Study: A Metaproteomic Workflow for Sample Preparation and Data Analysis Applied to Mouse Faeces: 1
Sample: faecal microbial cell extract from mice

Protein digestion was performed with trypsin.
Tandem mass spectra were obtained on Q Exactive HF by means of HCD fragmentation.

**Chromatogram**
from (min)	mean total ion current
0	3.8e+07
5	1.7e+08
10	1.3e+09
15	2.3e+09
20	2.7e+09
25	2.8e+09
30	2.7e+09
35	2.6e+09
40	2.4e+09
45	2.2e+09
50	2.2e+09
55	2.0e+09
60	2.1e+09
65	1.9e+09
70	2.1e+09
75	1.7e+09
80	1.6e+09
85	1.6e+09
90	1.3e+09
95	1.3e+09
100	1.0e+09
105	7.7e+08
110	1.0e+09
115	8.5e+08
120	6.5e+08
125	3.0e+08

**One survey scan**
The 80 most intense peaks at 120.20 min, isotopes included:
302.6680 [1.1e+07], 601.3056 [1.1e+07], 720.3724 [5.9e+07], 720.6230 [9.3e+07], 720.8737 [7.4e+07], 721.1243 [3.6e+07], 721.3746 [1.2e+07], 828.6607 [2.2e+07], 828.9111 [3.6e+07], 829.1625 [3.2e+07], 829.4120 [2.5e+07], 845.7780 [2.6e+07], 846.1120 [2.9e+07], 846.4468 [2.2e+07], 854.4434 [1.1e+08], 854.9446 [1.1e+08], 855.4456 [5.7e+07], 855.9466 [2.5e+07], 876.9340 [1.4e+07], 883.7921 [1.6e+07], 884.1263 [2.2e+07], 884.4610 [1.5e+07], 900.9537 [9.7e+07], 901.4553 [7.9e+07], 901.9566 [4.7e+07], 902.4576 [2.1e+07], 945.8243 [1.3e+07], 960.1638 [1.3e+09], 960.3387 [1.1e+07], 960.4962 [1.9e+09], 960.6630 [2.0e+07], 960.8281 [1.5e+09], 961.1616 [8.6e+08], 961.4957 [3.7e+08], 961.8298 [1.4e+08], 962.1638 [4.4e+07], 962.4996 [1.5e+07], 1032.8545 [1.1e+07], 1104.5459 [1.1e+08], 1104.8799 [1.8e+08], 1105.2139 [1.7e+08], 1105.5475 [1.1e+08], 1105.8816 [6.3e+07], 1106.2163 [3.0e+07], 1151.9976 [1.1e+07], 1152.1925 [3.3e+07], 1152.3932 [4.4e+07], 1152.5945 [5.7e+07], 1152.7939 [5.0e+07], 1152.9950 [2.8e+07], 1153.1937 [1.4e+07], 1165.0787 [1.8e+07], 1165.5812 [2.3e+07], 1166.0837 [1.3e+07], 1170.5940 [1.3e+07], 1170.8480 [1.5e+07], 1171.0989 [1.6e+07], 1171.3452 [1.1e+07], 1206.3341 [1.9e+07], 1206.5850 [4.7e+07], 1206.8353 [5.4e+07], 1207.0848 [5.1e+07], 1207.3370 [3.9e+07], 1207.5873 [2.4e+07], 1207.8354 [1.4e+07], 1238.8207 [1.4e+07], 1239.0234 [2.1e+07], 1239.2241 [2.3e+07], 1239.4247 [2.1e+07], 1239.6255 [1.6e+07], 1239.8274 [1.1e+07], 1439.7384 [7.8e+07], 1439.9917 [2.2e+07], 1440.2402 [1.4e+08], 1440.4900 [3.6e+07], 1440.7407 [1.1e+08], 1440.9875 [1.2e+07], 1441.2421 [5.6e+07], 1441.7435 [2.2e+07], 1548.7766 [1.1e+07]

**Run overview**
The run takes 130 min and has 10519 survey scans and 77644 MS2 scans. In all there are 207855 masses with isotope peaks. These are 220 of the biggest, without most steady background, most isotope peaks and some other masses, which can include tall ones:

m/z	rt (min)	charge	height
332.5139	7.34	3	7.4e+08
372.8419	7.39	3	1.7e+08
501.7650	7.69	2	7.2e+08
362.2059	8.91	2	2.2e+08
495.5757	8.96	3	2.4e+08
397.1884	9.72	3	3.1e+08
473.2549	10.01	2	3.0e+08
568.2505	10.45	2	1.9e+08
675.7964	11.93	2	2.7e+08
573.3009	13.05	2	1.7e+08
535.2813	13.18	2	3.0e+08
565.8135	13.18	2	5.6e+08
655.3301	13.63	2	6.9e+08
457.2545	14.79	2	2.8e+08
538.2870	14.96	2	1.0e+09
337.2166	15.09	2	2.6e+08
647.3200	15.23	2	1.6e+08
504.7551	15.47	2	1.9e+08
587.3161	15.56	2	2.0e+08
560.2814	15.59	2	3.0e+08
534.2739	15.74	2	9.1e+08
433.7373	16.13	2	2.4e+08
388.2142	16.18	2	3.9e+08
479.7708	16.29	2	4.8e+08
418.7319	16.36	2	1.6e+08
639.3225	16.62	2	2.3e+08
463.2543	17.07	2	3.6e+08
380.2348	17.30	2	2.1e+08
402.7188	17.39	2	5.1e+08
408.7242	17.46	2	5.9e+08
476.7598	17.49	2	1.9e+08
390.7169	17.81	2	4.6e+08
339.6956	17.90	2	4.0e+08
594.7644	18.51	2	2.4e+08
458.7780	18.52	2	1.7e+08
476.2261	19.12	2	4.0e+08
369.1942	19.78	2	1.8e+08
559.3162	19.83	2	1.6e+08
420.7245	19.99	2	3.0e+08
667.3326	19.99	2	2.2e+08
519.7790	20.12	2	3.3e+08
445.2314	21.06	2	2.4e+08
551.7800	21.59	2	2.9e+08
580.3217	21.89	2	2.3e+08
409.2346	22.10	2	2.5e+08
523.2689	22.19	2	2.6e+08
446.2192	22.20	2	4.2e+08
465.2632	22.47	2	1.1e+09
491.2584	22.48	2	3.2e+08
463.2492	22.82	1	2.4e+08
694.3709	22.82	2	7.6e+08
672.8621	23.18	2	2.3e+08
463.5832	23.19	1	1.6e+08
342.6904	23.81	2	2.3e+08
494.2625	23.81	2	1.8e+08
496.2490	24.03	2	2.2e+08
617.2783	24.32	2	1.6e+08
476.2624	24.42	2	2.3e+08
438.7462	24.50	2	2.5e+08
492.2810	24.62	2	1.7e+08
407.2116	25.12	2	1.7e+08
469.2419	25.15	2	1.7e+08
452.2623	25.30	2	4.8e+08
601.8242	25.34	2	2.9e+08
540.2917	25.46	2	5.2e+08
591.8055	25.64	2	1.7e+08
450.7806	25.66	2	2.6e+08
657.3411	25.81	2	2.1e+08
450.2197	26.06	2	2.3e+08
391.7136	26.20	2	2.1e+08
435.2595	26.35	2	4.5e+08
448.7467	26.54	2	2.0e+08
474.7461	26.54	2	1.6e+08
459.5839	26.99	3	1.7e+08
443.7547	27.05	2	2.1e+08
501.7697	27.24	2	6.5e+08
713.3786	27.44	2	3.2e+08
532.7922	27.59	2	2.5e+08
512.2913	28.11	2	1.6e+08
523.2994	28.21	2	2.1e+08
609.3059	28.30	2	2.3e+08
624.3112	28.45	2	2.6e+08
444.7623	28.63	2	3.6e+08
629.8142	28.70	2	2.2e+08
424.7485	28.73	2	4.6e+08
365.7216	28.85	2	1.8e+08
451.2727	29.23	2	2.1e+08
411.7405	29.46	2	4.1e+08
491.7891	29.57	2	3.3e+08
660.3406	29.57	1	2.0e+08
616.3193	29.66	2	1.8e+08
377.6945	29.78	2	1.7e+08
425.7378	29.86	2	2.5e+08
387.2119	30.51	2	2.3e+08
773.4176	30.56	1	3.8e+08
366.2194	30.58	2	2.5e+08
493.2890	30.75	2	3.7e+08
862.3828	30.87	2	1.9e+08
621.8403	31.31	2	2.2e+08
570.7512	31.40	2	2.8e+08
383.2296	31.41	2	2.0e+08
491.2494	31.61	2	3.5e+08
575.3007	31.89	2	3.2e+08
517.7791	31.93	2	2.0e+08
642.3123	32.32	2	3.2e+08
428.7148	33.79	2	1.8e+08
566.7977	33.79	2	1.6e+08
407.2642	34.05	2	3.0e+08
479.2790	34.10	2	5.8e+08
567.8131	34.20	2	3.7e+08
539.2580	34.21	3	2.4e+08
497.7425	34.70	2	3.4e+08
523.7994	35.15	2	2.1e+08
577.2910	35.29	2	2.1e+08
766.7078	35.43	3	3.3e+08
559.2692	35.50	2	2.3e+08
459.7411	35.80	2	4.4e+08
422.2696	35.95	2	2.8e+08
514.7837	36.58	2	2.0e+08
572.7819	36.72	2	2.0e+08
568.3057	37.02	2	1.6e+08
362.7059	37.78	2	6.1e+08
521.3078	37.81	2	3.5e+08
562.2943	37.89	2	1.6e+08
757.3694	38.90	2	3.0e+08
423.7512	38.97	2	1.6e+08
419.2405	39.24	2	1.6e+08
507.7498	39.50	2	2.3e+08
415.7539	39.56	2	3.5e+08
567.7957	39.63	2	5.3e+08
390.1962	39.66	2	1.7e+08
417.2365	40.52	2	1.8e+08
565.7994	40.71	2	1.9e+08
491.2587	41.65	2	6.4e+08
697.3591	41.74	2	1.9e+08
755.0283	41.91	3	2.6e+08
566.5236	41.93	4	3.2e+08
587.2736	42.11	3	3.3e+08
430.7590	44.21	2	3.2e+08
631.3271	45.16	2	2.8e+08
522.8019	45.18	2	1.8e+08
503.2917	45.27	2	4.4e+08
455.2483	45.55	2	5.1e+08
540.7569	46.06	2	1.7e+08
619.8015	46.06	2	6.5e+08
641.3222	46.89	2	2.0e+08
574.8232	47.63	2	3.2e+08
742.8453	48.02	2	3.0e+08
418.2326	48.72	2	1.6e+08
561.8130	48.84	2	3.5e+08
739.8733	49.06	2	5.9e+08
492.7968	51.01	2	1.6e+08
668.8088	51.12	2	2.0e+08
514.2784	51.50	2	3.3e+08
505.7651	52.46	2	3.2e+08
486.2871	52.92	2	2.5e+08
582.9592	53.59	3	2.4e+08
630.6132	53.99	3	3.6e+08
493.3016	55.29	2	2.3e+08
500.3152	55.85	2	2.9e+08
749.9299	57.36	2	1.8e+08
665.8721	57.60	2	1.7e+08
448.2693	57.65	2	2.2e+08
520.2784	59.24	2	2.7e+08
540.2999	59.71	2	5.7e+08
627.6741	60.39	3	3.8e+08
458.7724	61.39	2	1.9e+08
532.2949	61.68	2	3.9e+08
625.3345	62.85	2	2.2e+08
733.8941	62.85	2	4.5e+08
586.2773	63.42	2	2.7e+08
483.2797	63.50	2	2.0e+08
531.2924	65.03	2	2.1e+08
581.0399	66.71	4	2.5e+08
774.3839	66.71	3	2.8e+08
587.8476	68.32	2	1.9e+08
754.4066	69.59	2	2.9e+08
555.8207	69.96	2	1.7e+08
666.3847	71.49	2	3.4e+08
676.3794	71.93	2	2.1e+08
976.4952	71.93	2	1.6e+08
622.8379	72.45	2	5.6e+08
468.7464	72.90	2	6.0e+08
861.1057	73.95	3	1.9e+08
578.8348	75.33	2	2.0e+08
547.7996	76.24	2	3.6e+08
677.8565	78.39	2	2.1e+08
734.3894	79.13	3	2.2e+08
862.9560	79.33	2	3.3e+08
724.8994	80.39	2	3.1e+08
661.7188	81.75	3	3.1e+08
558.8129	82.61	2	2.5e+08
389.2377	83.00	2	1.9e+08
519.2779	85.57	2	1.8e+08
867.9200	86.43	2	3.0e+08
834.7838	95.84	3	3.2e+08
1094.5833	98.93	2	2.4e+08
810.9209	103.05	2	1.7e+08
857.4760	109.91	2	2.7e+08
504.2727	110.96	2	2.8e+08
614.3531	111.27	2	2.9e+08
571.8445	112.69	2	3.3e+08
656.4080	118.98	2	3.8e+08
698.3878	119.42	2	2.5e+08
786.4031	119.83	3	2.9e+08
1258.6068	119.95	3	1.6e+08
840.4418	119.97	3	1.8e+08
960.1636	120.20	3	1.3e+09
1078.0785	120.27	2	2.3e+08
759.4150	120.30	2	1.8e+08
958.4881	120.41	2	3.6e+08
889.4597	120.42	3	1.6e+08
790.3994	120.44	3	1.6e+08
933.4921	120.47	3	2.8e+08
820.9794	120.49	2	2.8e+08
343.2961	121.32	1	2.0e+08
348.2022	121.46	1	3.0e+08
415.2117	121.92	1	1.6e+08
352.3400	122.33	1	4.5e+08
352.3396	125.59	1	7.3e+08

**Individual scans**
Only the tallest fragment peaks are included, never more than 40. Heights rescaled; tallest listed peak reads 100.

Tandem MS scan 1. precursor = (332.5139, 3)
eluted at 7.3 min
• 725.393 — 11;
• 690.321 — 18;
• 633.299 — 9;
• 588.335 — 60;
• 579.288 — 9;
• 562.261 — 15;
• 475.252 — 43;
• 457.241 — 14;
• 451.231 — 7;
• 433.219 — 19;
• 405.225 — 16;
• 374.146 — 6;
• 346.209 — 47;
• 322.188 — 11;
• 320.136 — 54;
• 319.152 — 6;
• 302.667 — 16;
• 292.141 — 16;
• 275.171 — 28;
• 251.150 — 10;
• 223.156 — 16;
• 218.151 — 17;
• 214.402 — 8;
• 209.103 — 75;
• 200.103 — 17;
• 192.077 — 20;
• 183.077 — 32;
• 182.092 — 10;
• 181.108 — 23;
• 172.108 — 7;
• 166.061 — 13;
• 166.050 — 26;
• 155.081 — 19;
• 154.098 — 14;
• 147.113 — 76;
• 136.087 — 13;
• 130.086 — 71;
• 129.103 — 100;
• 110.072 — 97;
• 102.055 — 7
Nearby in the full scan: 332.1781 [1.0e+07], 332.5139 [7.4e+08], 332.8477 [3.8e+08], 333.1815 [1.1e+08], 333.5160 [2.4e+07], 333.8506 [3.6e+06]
Candidate peptides: {"AQAHIEAGAK": "99%"}
Identified fragments:
129.103 → y1-H2O
110.072 → immonium H
147.113 → y1
209.103 → int. AH
130.086 → y1-NH3
588.335 → y6
346.209 → y4
475.252 → y5
183.077 → b2-NH3
275.171 → y3
181.108 → int. AH-CO
218.151 → y2
200.103 → b2
223.156 → int. HI-CO
457.241 → y5-H2O
725.393 → y7
322.188 → int. AHI
251.150 → int. HI
182.092 → b2-H2O
633.299 → b6-NH3
172.108 → a2
102.055 → immonium E
451.231 → int. AHIE

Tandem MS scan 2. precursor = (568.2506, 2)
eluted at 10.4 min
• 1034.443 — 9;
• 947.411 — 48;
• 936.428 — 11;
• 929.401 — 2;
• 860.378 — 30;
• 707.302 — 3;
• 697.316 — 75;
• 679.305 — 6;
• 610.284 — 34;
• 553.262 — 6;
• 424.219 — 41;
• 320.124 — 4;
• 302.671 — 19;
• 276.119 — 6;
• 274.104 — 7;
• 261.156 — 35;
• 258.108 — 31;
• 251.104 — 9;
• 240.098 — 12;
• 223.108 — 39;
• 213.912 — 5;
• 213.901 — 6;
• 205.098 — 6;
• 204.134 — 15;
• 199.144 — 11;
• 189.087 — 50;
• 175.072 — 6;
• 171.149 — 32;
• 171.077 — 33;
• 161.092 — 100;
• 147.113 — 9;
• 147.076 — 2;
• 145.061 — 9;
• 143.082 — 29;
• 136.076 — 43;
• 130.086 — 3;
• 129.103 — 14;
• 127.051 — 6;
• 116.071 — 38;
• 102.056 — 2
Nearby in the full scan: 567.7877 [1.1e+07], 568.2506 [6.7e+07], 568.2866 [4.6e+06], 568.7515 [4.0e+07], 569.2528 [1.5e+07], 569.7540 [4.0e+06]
Candidate peptides: {"TSSYSGEYGGK": "99%"}
Identified fragments:
161.092 → a2
697.316 → y7
189.087 → b2
947.411 → y9
136.076 → immonium Y
424.219 → y4
223.108 → int. SY-CO
261.156 → y3
610.284 → y6
171.077 → b2-H2O
258.108 → b3-H2O
860.378 → y8
204.134 → y2
129.103 → y1-H2O
1034.443 → y10
145.061 → int. SG
147.113 → y1
251.104 → int. SY
274.104 → int. SGE
553.262 → y5
679.305 → y7-H2O
276.119 → b3
127.051 → int. SG-H2O
175.072 → int. SS
130.086 → y1-NH3
102.056 → immonium E
929.401 → y9-H2O
147.076 → int. SS-CO

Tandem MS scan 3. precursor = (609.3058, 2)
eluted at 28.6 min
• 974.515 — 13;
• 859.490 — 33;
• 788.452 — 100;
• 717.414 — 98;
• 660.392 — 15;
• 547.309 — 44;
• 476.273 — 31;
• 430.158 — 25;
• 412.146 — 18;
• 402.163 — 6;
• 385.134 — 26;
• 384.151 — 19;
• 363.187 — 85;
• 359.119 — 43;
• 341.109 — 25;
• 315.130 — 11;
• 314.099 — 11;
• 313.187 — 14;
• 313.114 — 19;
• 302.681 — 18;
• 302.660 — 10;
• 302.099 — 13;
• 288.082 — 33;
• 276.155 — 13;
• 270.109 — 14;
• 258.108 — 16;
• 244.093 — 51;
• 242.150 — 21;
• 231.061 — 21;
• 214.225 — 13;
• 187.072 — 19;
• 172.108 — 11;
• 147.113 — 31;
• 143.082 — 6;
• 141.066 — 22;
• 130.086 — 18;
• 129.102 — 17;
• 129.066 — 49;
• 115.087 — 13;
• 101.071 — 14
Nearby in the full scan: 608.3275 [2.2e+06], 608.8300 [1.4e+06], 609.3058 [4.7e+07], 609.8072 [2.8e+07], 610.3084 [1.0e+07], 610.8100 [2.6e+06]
Candidate peptides: {"AGDDAAGLAISEK": "99%"}
Identified fragments:
788.452 → y8
717.414 → y7
363.187 → y3
244.093 → b3
129.066 → b2
547.309 → y5
359.119 → b4
288.082 → int. GDD
859.490 → y9
476.273 → y4
147.113 → y1
430.158 → b5
341.109 → b4-H2O
242.150 → int. AGL
231.061 → int. DD
187.072 → int. DA
130.086 → y1-NH3
412.146 → b5-H2O
129.102 → y1-H2O
258.108 → int. DAA
660.392 → y6
101.071 → a2
313.187 → int. AAGL
974.515 → y10
302.099 → int. DDA
115.087 → int. AA-CO
276.155 → y2
315.130 → int. DAAG
143.082 → int. AA
402.163 → a5

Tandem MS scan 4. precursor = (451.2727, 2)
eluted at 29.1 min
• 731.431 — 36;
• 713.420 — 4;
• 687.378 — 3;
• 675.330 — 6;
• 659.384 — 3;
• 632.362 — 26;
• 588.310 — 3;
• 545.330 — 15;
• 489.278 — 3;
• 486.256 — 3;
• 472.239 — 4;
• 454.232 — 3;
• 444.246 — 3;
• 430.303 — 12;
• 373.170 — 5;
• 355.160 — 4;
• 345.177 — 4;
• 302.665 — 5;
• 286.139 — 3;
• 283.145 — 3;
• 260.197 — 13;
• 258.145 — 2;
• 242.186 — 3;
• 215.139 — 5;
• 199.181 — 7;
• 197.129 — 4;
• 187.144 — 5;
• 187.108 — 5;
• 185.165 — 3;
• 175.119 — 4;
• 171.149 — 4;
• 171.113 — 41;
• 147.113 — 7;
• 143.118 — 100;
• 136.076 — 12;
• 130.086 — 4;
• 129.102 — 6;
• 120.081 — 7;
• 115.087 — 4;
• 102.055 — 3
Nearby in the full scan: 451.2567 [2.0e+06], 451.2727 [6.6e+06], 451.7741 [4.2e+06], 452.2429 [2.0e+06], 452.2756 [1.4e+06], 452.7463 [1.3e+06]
Candidate peptides: {"AVVSN[Deamidated]GIIK": "99%"}
Identified fragments:
143.118 → a2
171.113 → b2
731.431 → y7
632.362 → y6
545.330 → y5
260.197 → y2
430.303 → y4
147.113 → y1
129.102 → y1-H2O
187.108 → int. VS
373.170 → int. SN[Deamidated]GI
472.239 → b5
713.420 → y7-H2O
130.086 → y1-NH3
286.139 → int. N[Deamidated]GI
444.246 → a5
454.232 → b5-H2O
242.186 → a3

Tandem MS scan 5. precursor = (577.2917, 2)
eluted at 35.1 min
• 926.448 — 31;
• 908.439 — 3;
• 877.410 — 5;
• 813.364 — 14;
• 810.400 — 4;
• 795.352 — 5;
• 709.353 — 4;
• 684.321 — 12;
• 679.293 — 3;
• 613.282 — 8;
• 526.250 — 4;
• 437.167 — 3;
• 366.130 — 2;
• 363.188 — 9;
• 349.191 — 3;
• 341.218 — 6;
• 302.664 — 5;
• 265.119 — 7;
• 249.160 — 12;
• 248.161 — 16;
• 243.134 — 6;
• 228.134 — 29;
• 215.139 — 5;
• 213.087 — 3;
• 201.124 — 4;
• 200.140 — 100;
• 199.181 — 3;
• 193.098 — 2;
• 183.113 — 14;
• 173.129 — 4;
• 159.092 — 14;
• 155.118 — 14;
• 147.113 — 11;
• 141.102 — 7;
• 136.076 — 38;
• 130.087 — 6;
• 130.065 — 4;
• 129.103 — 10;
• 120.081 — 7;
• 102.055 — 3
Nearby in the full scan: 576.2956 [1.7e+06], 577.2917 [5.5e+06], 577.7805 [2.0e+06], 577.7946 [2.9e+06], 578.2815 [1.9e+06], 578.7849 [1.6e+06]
Candidate peptides: {"NILEASYDTK": "99%"}
Identified fragments:
200.140 → a2
136.076 → immonium Y
926.448 → y8
228.134 → b2
248.161 → y2
813.364 → y7
684.321 → y6
147.113 → y1
129.103 → y1-H2O
363.188 → y3
613.282 → y5
130.087 → y1-NH3
243.134 → int. LE
341.218 → b3
215.139 → int. LE-CO
795.352 → y7-H2O
526.250 → y4
102.055 → immonium E
437.167 → int. ASYD
908.439 → y8-H2O
366.130 → int. SYD

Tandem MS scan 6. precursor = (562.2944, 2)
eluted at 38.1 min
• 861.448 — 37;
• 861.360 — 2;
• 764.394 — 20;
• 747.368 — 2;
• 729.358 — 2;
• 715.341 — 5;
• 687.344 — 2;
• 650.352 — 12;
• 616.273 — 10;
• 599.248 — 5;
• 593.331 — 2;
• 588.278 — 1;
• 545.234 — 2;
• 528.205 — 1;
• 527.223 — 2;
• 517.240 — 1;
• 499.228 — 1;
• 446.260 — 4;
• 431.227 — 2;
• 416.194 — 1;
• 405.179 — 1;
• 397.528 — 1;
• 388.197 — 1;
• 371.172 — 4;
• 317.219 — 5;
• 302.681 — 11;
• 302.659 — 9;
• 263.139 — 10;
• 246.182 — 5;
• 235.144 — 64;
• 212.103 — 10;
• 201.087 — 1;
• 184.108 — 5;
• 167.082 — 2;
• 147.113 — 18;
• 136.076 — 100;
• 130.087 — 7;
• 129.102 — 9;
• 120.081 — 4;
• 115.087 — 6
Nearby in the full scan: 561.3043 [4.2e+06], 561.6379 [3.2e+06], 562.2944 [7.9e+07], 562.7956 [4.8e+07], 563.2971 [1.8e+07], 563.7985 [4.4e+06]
Candidate peptides: {"VYPNGFEAVK": "99%"}
Identified fragments:
136.076 → immonium Y
235.144 → a2
861.448 → y8
764.394 → y7
147.113 → y1
650.352 → y6
212.103 → int. PN
616.273 → int. PNGFEA
263.139 → b2
129.102 → y1-H2O
130.087 → y1-NH3
184.108 → int. PN-CO
317.219 → y3
246.182 → y2
120.081 → immonium F
446.260 → y4
747.368 → y7-NH3
545.234 → int. PNGFE
593.331 → y5
431.227 → y8 2+
416.194 → int. PNGF
405.179 → int. GFEA
201.087 → int. EA

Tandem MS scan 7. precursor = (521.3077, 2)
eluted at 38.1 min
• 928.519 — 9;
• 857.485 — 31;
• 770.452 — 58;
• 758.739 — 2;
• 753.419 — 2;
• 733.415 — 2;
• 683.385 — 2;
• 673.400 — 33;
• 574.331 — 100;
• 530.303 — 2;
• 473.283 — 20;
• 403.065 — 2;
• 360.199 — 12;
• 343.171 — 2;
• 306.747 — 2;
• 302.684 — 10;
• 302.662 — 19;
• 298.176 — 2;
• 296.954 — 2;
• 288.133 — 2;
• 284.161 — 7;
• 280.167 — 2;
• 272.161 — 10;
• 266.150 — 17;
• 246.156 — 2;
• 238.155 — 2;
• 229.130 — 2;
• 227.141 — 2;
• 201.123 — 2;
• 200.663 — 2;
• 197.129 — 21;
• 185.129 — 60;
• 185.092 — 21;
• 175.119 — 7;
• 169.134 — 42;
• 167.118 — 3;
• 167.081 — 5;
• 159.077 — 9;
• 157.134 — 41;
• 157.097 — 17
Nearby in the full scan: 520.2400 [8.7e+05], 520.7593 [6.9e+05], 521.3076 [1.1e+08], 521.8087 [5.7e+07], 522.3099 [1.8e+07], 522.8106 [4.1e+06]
Candidate peptides: {"LASPVTLNAR": "99%"}
Identified fragments:
574.331 → y5
185.129 → b2
770.452 → y7
169.134 → int. PV-CO
157.134 → a2
673.400 → y6
857.485 → y8
197.129 → int. PV
185.092 → int. SP
473.283 → y4
157.097 → int. SP-CO
266.150 → int. SPV-H2O
360.199 → y3
272.161 → b3
928.519 → y9
159.077 → int. AS
175.119 → y1
284.161 → int. SPV
167.081 → int. SP-H2O
167.118 → b2-H2O
201.123 → int. VT
298.176 → int. PVT
753.419 → y7-NH3
280.167 → int. PVT-H2O
246.156 → y2
229.130 → y2-NH3
343.171 → y3-NH3

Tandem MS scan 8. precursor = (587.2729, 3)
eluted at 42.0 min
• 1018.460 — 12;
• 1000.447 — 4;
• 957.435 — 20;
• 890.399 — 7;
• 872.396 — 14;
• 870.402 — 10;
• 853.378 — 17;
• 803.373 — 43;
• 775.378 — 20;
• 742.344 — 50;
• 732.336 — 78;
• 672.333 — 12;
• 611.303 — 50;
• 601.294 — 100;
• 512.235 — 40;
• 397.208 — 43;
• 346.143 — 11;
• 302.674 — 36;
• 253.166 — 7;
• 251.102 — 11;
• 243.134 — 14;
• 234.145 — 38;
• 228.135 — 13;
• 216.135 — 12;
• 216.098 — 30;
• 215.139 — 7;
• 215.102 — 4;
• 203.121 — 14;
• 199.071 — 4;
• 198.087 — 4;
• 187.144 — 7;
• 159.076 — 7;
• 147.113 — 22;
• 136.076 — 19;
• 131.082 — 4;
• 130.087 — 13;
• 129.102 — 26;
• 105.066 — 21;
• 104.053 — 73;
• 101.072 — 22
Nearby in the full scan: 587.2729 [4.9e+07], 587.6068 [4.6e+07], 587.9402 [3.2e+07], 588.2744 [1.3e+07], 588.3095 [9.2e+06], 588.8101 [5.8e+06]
Candidate peptides: {"IRDTDMASEMVNYSK": "99%"}
Identified fragments:
601.294 → b5
732.336 → b6
104.053 → immonium M
803.373 → b7
397.208 → y3
234.145 → y2
129.102 → y1-H2O
147.113 → y1
775.378 → a7
957.435 → y8
136.076 → immonium Y
853.378 → y7-NH3
872.396 → b8-H2O
130.087 → y1-NH3
216.135 → y2-H2O
251.102 → int. YS
870.402 → y7
159.076 → int. AS
253.166 → b2-NH3
890.399 → b8
131.082 → int. AS-CO

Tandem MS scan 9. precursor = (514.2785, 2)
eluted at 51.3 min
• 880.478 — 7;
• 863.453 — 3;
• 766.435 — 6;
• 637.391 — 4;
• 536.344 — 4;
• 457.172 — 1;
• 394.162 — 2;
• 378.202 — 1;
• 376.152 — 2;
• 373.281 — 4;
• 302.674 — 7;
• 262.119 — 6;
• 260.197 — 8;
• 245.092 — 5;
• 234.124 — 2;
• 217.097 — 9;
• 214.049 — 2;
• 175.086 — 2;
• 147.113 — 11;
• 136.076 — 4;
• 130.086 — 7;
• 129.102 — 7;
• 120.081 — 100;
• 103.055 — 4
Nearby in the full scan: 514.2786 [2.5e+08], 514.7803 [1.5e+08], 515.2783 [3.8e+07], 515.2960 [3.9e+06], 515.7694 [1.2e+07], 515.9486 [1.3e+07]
Candidate peptides: {"FNETYLLK": "99%"}
Identified fragments:
120.081 → immonium F
147.113 → y1
260.197 → y2
880.478 → y7
129.102 → y1-H2O
130.086 → y1-NH3
262.119 → b2
766.435 → y6
245.092 → b2-NH3
536.344 → y4
373.281 → y3
637.391 → y5
136.076 → immonium Y
863.453 → y7-NH3
234.124 → a2
376.152 → int. ETY-H2O
394.162 → int. ETY
378.202 → int. TYL

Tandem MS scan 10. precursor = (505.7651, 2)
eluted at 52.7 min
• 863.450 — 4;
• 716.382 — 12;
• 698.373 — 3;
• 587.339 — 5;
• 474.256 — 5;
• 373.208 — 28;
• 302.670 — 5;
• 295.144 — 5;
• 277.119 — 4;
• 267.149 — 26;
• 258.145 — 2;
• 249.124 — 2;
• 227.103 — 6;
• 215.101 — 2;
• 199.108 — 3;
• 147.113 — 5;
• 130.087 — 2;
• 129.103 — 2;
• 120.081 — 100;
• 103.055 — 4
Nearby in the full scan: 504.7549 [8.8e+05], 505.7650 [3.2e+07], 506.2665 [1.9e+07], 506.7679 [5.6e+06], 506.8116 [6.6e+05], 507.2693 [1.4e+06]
Candidate peptides: {"FFEITPEK": "99%"}
Identified fragments:
120.081 → immonium F
373.208 → y3
267.149 → a2
716.382 → y6
227.103 → int. PE
474.256 → y4
147.113 → y1
295.144 → b2
587.339 → y5
863.450 → y7
277.119 → int. FE
199.108 → int. TP
698.373 → y6-H2O
129.103 → y1-H2O
130.087 → y1-NH3
249.124 → int. FE-CO
258.145 → y2-H2O

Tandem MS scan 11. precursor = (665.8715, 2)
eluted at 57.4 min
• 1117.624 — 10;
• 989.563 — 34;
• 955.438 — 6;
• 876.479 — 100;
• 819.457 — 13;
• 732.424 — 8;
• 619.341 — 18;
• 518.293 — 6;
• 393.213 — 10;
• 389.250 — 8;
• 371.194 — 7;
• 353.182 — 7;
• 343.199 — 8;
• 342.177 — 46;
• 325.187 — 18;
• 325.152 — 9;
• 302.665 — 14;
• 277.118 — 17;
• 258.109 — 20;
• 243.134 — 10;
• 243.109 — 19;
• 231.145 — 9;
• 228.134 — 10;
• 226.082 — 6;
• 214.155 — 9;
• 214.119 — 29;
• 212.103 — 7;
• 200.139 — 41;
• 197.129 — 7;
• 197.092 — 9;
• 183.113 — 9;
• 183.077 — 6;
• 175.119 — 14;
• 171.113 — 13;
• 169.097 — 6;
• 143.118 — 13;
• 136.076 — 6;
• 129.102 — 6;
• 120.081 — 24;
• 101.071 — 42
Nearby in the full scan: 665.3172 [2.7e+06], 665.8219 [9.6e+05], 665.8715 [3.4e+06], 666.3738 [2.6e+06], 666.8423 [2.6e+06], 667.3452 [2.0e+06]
Candidate peptides: {"VNQIGSLTETLR": "99%"}
Identified fragments:
876.479 → y8
342.177 → b3
101.071 → immonium Q
989.563 → y9
214.119 → b2
243.109 → int. NQ
619.341 → y5
175.119 → y1
171.113 → int. IG
819.457 → y7
143.118 → int. IG-CO
1117.624 → y10
325.152 → b3-NH3
197.092 → b2-NH3
732.424 → y6
389.250 → y3
518.293 → y4

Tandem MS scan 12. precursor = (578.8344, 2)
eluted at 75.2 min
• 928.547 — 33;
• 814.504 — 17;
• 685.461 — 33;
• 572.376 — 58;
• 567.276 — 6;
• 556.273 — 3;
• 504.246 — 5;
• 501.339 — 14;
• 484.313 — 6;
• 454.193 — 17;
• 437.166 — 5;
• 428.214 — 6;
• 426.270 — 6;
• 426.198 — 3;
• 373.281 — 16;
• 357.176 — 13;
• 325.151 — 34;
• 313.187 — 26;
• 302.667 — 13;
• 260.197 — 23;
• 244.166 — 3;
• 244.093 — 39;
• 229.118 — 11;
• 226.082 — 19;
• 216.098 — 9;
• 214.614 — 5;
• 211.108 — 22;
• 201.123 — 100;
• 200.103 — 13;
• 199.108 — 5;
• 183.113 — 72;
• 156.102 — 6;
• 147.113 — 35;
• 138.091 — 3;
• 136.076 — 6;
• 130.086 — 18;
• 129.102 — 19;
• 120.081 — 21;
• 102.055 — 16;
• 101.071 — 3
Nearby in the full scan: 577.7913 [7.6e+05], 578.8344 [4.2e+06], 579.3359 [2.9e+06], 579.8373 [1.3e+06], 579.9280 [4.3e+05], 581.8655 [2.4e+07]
Candidate peptides: {"EVNELAQILK": "99%"}
Identified fragments:
201.123 → a2
572.376 → y5
244.093 → int. NE
147.113 → y1
325.151 → b3-H2O
685.461 → y6
928.547 → y8
313.187 → int. LAQ
260.197 → y2
211.108 → b2-H2O
226.082 → int. NE-H2O
129.102 → y1-H2O
130.086 → y1-NH3
454.193 → b4-H2O
814.504 → y7
102.055 → a1
373.281 → y3
501.339 → y4
200.103 → int. AQ
357.176 → int. NEL
229.118 → b2
216.098 → int. NE-CO
484.313 → y4-NH3
426.270 → int. LAQI
428.214 → int. NELA
567.276 → b5-H2O
101.071 → immonium Q

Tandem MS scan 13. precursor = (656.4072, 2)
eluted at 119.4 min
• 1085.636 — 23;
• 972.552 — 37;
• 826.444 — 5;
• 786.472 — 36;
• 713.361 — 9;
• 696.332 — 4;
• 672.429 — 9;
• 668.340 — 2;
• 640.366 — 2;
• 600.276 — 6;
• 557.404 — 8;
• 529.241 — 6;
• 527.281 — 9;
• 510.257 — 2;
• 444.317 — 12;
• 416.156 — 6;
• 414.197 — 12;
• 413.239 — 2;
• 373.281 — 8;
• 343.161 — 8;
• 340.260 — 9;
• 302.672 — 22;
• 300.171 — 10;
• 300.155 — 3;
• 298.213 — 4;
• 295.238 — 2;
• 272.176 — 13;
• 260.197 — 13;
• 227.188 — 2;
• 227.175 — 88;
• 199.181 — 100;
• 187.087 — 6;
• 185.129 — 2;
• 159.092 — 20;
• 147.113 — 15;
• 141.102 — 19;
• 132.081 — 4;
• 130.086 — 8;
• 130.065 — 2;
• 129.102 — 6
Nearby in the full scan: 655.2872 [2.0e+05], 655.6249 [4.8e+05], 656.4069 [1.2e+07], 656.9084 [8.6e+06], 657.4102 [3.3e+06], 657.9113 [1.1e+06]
Candidate peptides: {"LLLWNDIAIIK": "99%"}
Identified fragments:
199.181 → a2
227.175 → b2
972.552 → y8
786.472 → y7
1085.636 → y9
159.092 → immonium W
147.113 → y1
260.197 → y2
272.176 → int. LW-CO
444.317 → y4
414.197 → int. NDIA
300.171 → int. LW
672.429 → y6
340.260 → b3
557.404 → y5
373.281 → y3
130.086 → y1-NH3
343.161 → int. NDI
416.156 → int. WND
529.241 → int. LWND
129.102 → y1-H2O
298.213 → int. IAI
300.155 → int. DIA
185.129 → int. IA
413.239 → int. DIAI

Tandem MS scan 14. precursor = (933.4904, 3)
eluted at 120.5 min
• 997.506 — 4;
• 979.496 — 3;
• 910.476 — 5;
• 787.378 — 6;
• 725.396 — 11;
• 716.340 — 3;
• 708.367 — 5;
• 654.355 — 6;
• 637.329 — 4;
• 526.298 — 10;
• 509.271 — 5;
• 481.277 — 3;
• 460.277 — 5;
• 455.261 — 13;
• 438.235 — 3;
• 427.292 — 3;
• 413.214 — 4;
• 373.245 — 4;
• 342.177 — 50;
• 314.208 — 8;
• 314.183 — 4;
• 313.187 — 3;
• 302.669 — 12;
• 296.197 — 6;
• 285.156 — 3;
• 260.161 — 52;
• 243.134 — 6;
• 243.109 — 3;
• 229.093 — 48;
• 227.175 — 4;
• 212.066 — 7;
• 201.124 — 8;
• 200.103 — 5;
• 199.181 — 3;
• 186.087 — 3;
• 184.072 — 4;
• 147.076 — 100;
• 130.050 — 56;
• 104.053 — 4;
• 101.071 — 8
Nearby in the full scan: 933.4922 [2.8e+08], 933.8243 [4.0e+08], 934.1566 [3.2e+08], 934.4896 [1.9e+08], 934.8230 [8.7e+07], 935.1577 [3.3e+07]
Candidate peptides: {"NNILAQAGQSMLAQANQSTQGVLSLLQ": "90%"}
Identified fragments:
147.076 → y1
130.050 → y1-NH3
260.161 → y2
342.177 → b3
229.093 → b2
455.261 → b4
725.396 → b7
526.298 → b5
101.071 → immonium Q
201.124 → int. LS
314.208 → int. LSL
212.066 → b2-NH3
296.197 → int. LSL-H2O
654.355 → b6
243.134 → y2-NH3
200.103 → int. AQ
708.367 → b7-NH3
460.277 → y4
509.271 → b5-NH3
910.476 → b9
314.183 → a3
227.175 → int. IL
637.329 → b6-NH3
997.506 → b10
104.053 → immonium M
373.245 → y3
438.235 → b4-NH3
979.496 → b10-H2O
243.109 → int. NQ
285.156 → int. QGV
427.292 → int. LSLL
186.087 → int. GQ
199.181 → int. IL-CO
313.187 → int. LAQ

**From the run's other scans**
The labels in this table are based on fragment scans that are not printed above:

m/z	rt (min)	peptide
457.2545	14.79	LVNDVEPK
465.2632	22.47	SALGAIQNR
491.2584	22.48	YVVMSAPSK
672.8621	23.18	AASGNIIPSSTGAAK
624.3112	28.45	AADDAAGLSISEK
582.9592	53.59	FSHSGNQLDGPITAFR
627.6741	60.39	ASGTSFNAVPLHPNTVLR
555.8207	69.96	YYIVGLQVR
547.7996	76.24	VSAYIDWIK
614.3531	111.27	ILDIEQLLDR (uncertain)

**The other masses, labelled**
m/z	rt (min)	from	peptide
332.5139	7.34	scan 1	AQAHIEAGAK
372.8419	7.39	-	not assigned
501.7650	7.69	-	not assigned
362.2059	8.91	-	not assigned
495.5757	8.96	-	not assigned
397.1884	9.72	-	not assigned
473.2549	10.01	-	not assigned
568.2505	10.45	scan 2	TSSYSGEYGGK
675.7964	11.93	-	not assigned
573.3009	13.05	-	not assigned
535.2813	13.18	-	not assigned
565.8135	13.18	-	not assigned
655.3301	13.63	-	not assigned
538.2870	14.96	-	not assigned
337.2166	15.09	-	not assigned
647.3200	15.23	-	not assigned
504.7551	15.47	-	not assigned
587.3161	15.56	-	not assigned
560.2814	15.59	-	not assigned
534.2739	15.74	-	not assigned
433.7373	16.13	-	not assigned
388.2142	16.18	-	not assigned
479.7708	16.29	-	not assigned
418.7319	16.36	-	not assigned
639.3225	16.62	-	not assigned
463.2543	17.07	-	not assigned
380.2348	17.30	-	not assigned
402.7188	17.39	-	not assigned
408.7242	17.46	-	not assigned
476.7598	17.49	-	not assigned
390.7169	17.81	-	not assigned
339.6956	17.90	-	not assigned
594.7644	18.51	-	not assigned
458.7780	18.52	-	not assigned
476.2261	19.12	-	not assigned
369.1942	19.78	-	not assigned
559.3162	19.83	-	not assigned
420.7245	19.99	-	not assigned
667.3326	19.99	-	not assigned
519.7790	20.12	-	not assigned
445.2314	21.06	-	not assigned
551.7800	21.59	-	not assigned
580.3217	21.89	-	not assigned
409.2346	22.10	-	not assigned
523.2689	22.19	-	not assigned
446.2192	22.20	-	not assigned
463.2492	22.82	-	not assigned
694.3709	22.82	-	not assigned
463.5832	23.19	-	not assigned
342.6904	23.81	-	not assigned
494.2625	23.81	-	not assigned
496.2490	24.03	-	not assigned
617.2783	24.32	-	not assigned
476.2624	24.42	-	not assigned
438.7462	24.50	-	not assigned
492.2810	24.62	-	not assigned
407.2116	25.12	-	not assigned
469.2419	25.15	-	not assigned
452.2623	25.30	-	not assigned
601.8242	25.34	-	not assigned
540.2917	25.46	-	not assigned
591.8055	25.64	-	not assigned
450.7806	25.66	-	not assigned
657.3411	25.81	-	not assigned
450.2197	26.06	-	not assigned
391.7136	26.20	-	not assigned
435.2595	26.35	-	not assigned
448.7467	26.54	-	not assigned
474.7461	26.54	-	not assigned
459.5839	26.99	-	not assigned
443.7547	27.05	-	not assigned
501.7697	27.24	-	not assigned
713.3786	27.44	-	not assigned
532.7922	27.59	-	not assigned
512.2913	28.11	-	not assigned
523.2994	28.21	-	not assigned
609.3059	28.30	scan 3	AGDDAAGLAISEK
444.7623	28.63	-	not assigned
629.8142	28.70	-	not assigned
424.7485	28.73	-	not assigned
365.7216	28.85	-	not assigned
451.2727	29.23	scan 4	AVVSN[Deamidated]GIIK
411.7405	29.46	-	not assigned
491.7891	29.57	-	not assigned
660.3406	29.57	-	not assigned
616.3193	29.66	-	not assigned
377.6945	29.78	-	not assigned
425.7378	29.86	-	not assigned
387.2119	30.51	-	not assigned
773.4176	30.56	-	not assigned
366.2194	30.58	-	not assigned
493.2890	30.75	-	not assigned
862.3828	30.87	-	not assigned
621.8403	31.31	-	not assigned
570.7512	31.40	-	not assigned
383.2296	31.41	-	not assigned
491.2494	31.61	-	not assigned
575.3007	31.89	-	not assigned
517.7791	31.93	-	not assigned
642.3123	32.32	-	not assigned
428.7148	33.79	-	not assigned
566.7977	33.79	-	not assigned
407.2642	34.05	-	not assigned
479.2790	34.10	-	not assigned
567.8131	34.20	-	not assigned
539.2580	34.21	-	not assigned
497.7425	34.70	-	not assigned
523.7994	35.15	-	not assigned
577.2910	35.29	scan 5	NILEASYDTK
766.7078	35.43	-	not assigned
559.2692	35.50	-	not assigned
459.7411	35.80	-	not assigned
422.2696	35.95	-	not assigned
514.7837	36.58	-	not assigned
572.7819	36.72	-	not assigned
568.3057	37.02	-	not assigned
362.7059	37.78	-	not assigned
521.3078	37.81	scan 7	LASPVTLNAR
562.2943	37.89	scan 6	VYPNGFEAVK
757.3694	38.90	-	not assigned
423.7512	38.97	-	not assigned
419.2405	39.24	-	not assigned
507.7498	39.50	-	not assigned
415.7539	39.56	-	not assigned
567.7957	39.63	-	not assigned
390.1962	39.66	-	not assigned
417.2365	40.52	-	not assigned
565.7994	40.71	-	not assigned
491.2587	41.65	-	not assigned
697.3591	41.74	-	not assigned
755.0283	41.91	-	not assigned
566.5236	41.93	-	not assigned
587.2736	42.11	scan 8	IRDTDMASEMVNYSK
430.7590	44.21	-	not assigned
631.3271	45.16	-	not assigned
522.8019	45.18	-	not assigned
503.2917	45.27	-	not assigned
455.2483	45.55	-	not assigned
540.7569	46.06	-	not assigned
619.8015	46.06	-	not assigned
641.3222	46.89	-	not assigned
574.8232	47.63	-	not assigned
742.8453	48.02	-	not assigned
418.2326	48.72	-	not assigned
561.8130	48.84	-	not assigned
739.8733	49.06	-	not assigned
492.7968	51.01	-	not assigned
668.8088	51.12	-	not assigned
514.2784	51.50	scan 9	FNETYLLK
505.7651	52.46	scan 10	FFEITPEK
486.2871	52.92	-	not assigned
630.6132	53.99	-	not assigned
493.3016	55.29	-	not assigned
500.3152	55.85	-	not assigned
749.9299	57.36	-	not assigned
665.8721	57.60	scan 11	VNQIGSLTETLR
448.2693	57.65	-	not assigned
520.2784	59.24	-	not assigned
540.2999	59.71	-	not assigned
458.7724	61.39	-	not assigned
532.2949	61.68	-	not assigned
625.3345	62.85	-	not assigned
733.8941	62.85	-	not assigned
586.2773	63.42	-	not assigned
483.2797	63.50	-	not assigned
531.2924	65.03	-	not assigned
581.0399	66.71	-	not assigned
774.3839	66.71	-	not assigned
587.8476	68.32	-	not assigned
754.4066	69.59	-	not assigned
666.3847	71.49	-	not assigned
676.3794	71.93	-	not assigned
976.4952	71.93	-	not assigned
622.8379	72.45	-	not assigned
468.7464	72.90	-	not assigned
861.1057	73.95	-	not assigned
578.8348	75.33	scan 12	EVNELAQILK
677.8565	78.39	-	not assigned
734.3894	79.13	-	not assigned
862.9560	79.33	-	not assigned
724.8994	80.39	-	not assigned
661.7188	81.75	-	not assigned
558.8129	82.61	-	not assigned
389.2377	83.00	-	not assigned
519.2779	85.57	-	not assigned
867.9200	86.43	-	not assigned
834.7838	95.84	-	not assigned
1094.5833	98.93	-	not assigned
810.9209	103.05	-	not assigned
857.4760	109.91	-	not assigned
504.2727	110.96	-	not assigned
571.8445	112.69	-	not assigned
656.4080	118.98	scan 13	LLLWNDIAIIK
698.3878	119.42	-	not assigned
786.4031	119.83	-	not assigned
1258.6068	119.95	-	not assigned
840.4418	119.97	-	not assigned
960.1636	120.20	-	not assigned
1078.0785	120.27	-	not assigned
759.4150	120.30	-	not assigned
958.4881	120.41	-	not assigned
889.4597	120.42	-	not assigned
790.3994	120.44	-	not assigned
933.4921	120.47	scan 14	NNILAQAGQSMLAQANQSTQGVLSLLQ
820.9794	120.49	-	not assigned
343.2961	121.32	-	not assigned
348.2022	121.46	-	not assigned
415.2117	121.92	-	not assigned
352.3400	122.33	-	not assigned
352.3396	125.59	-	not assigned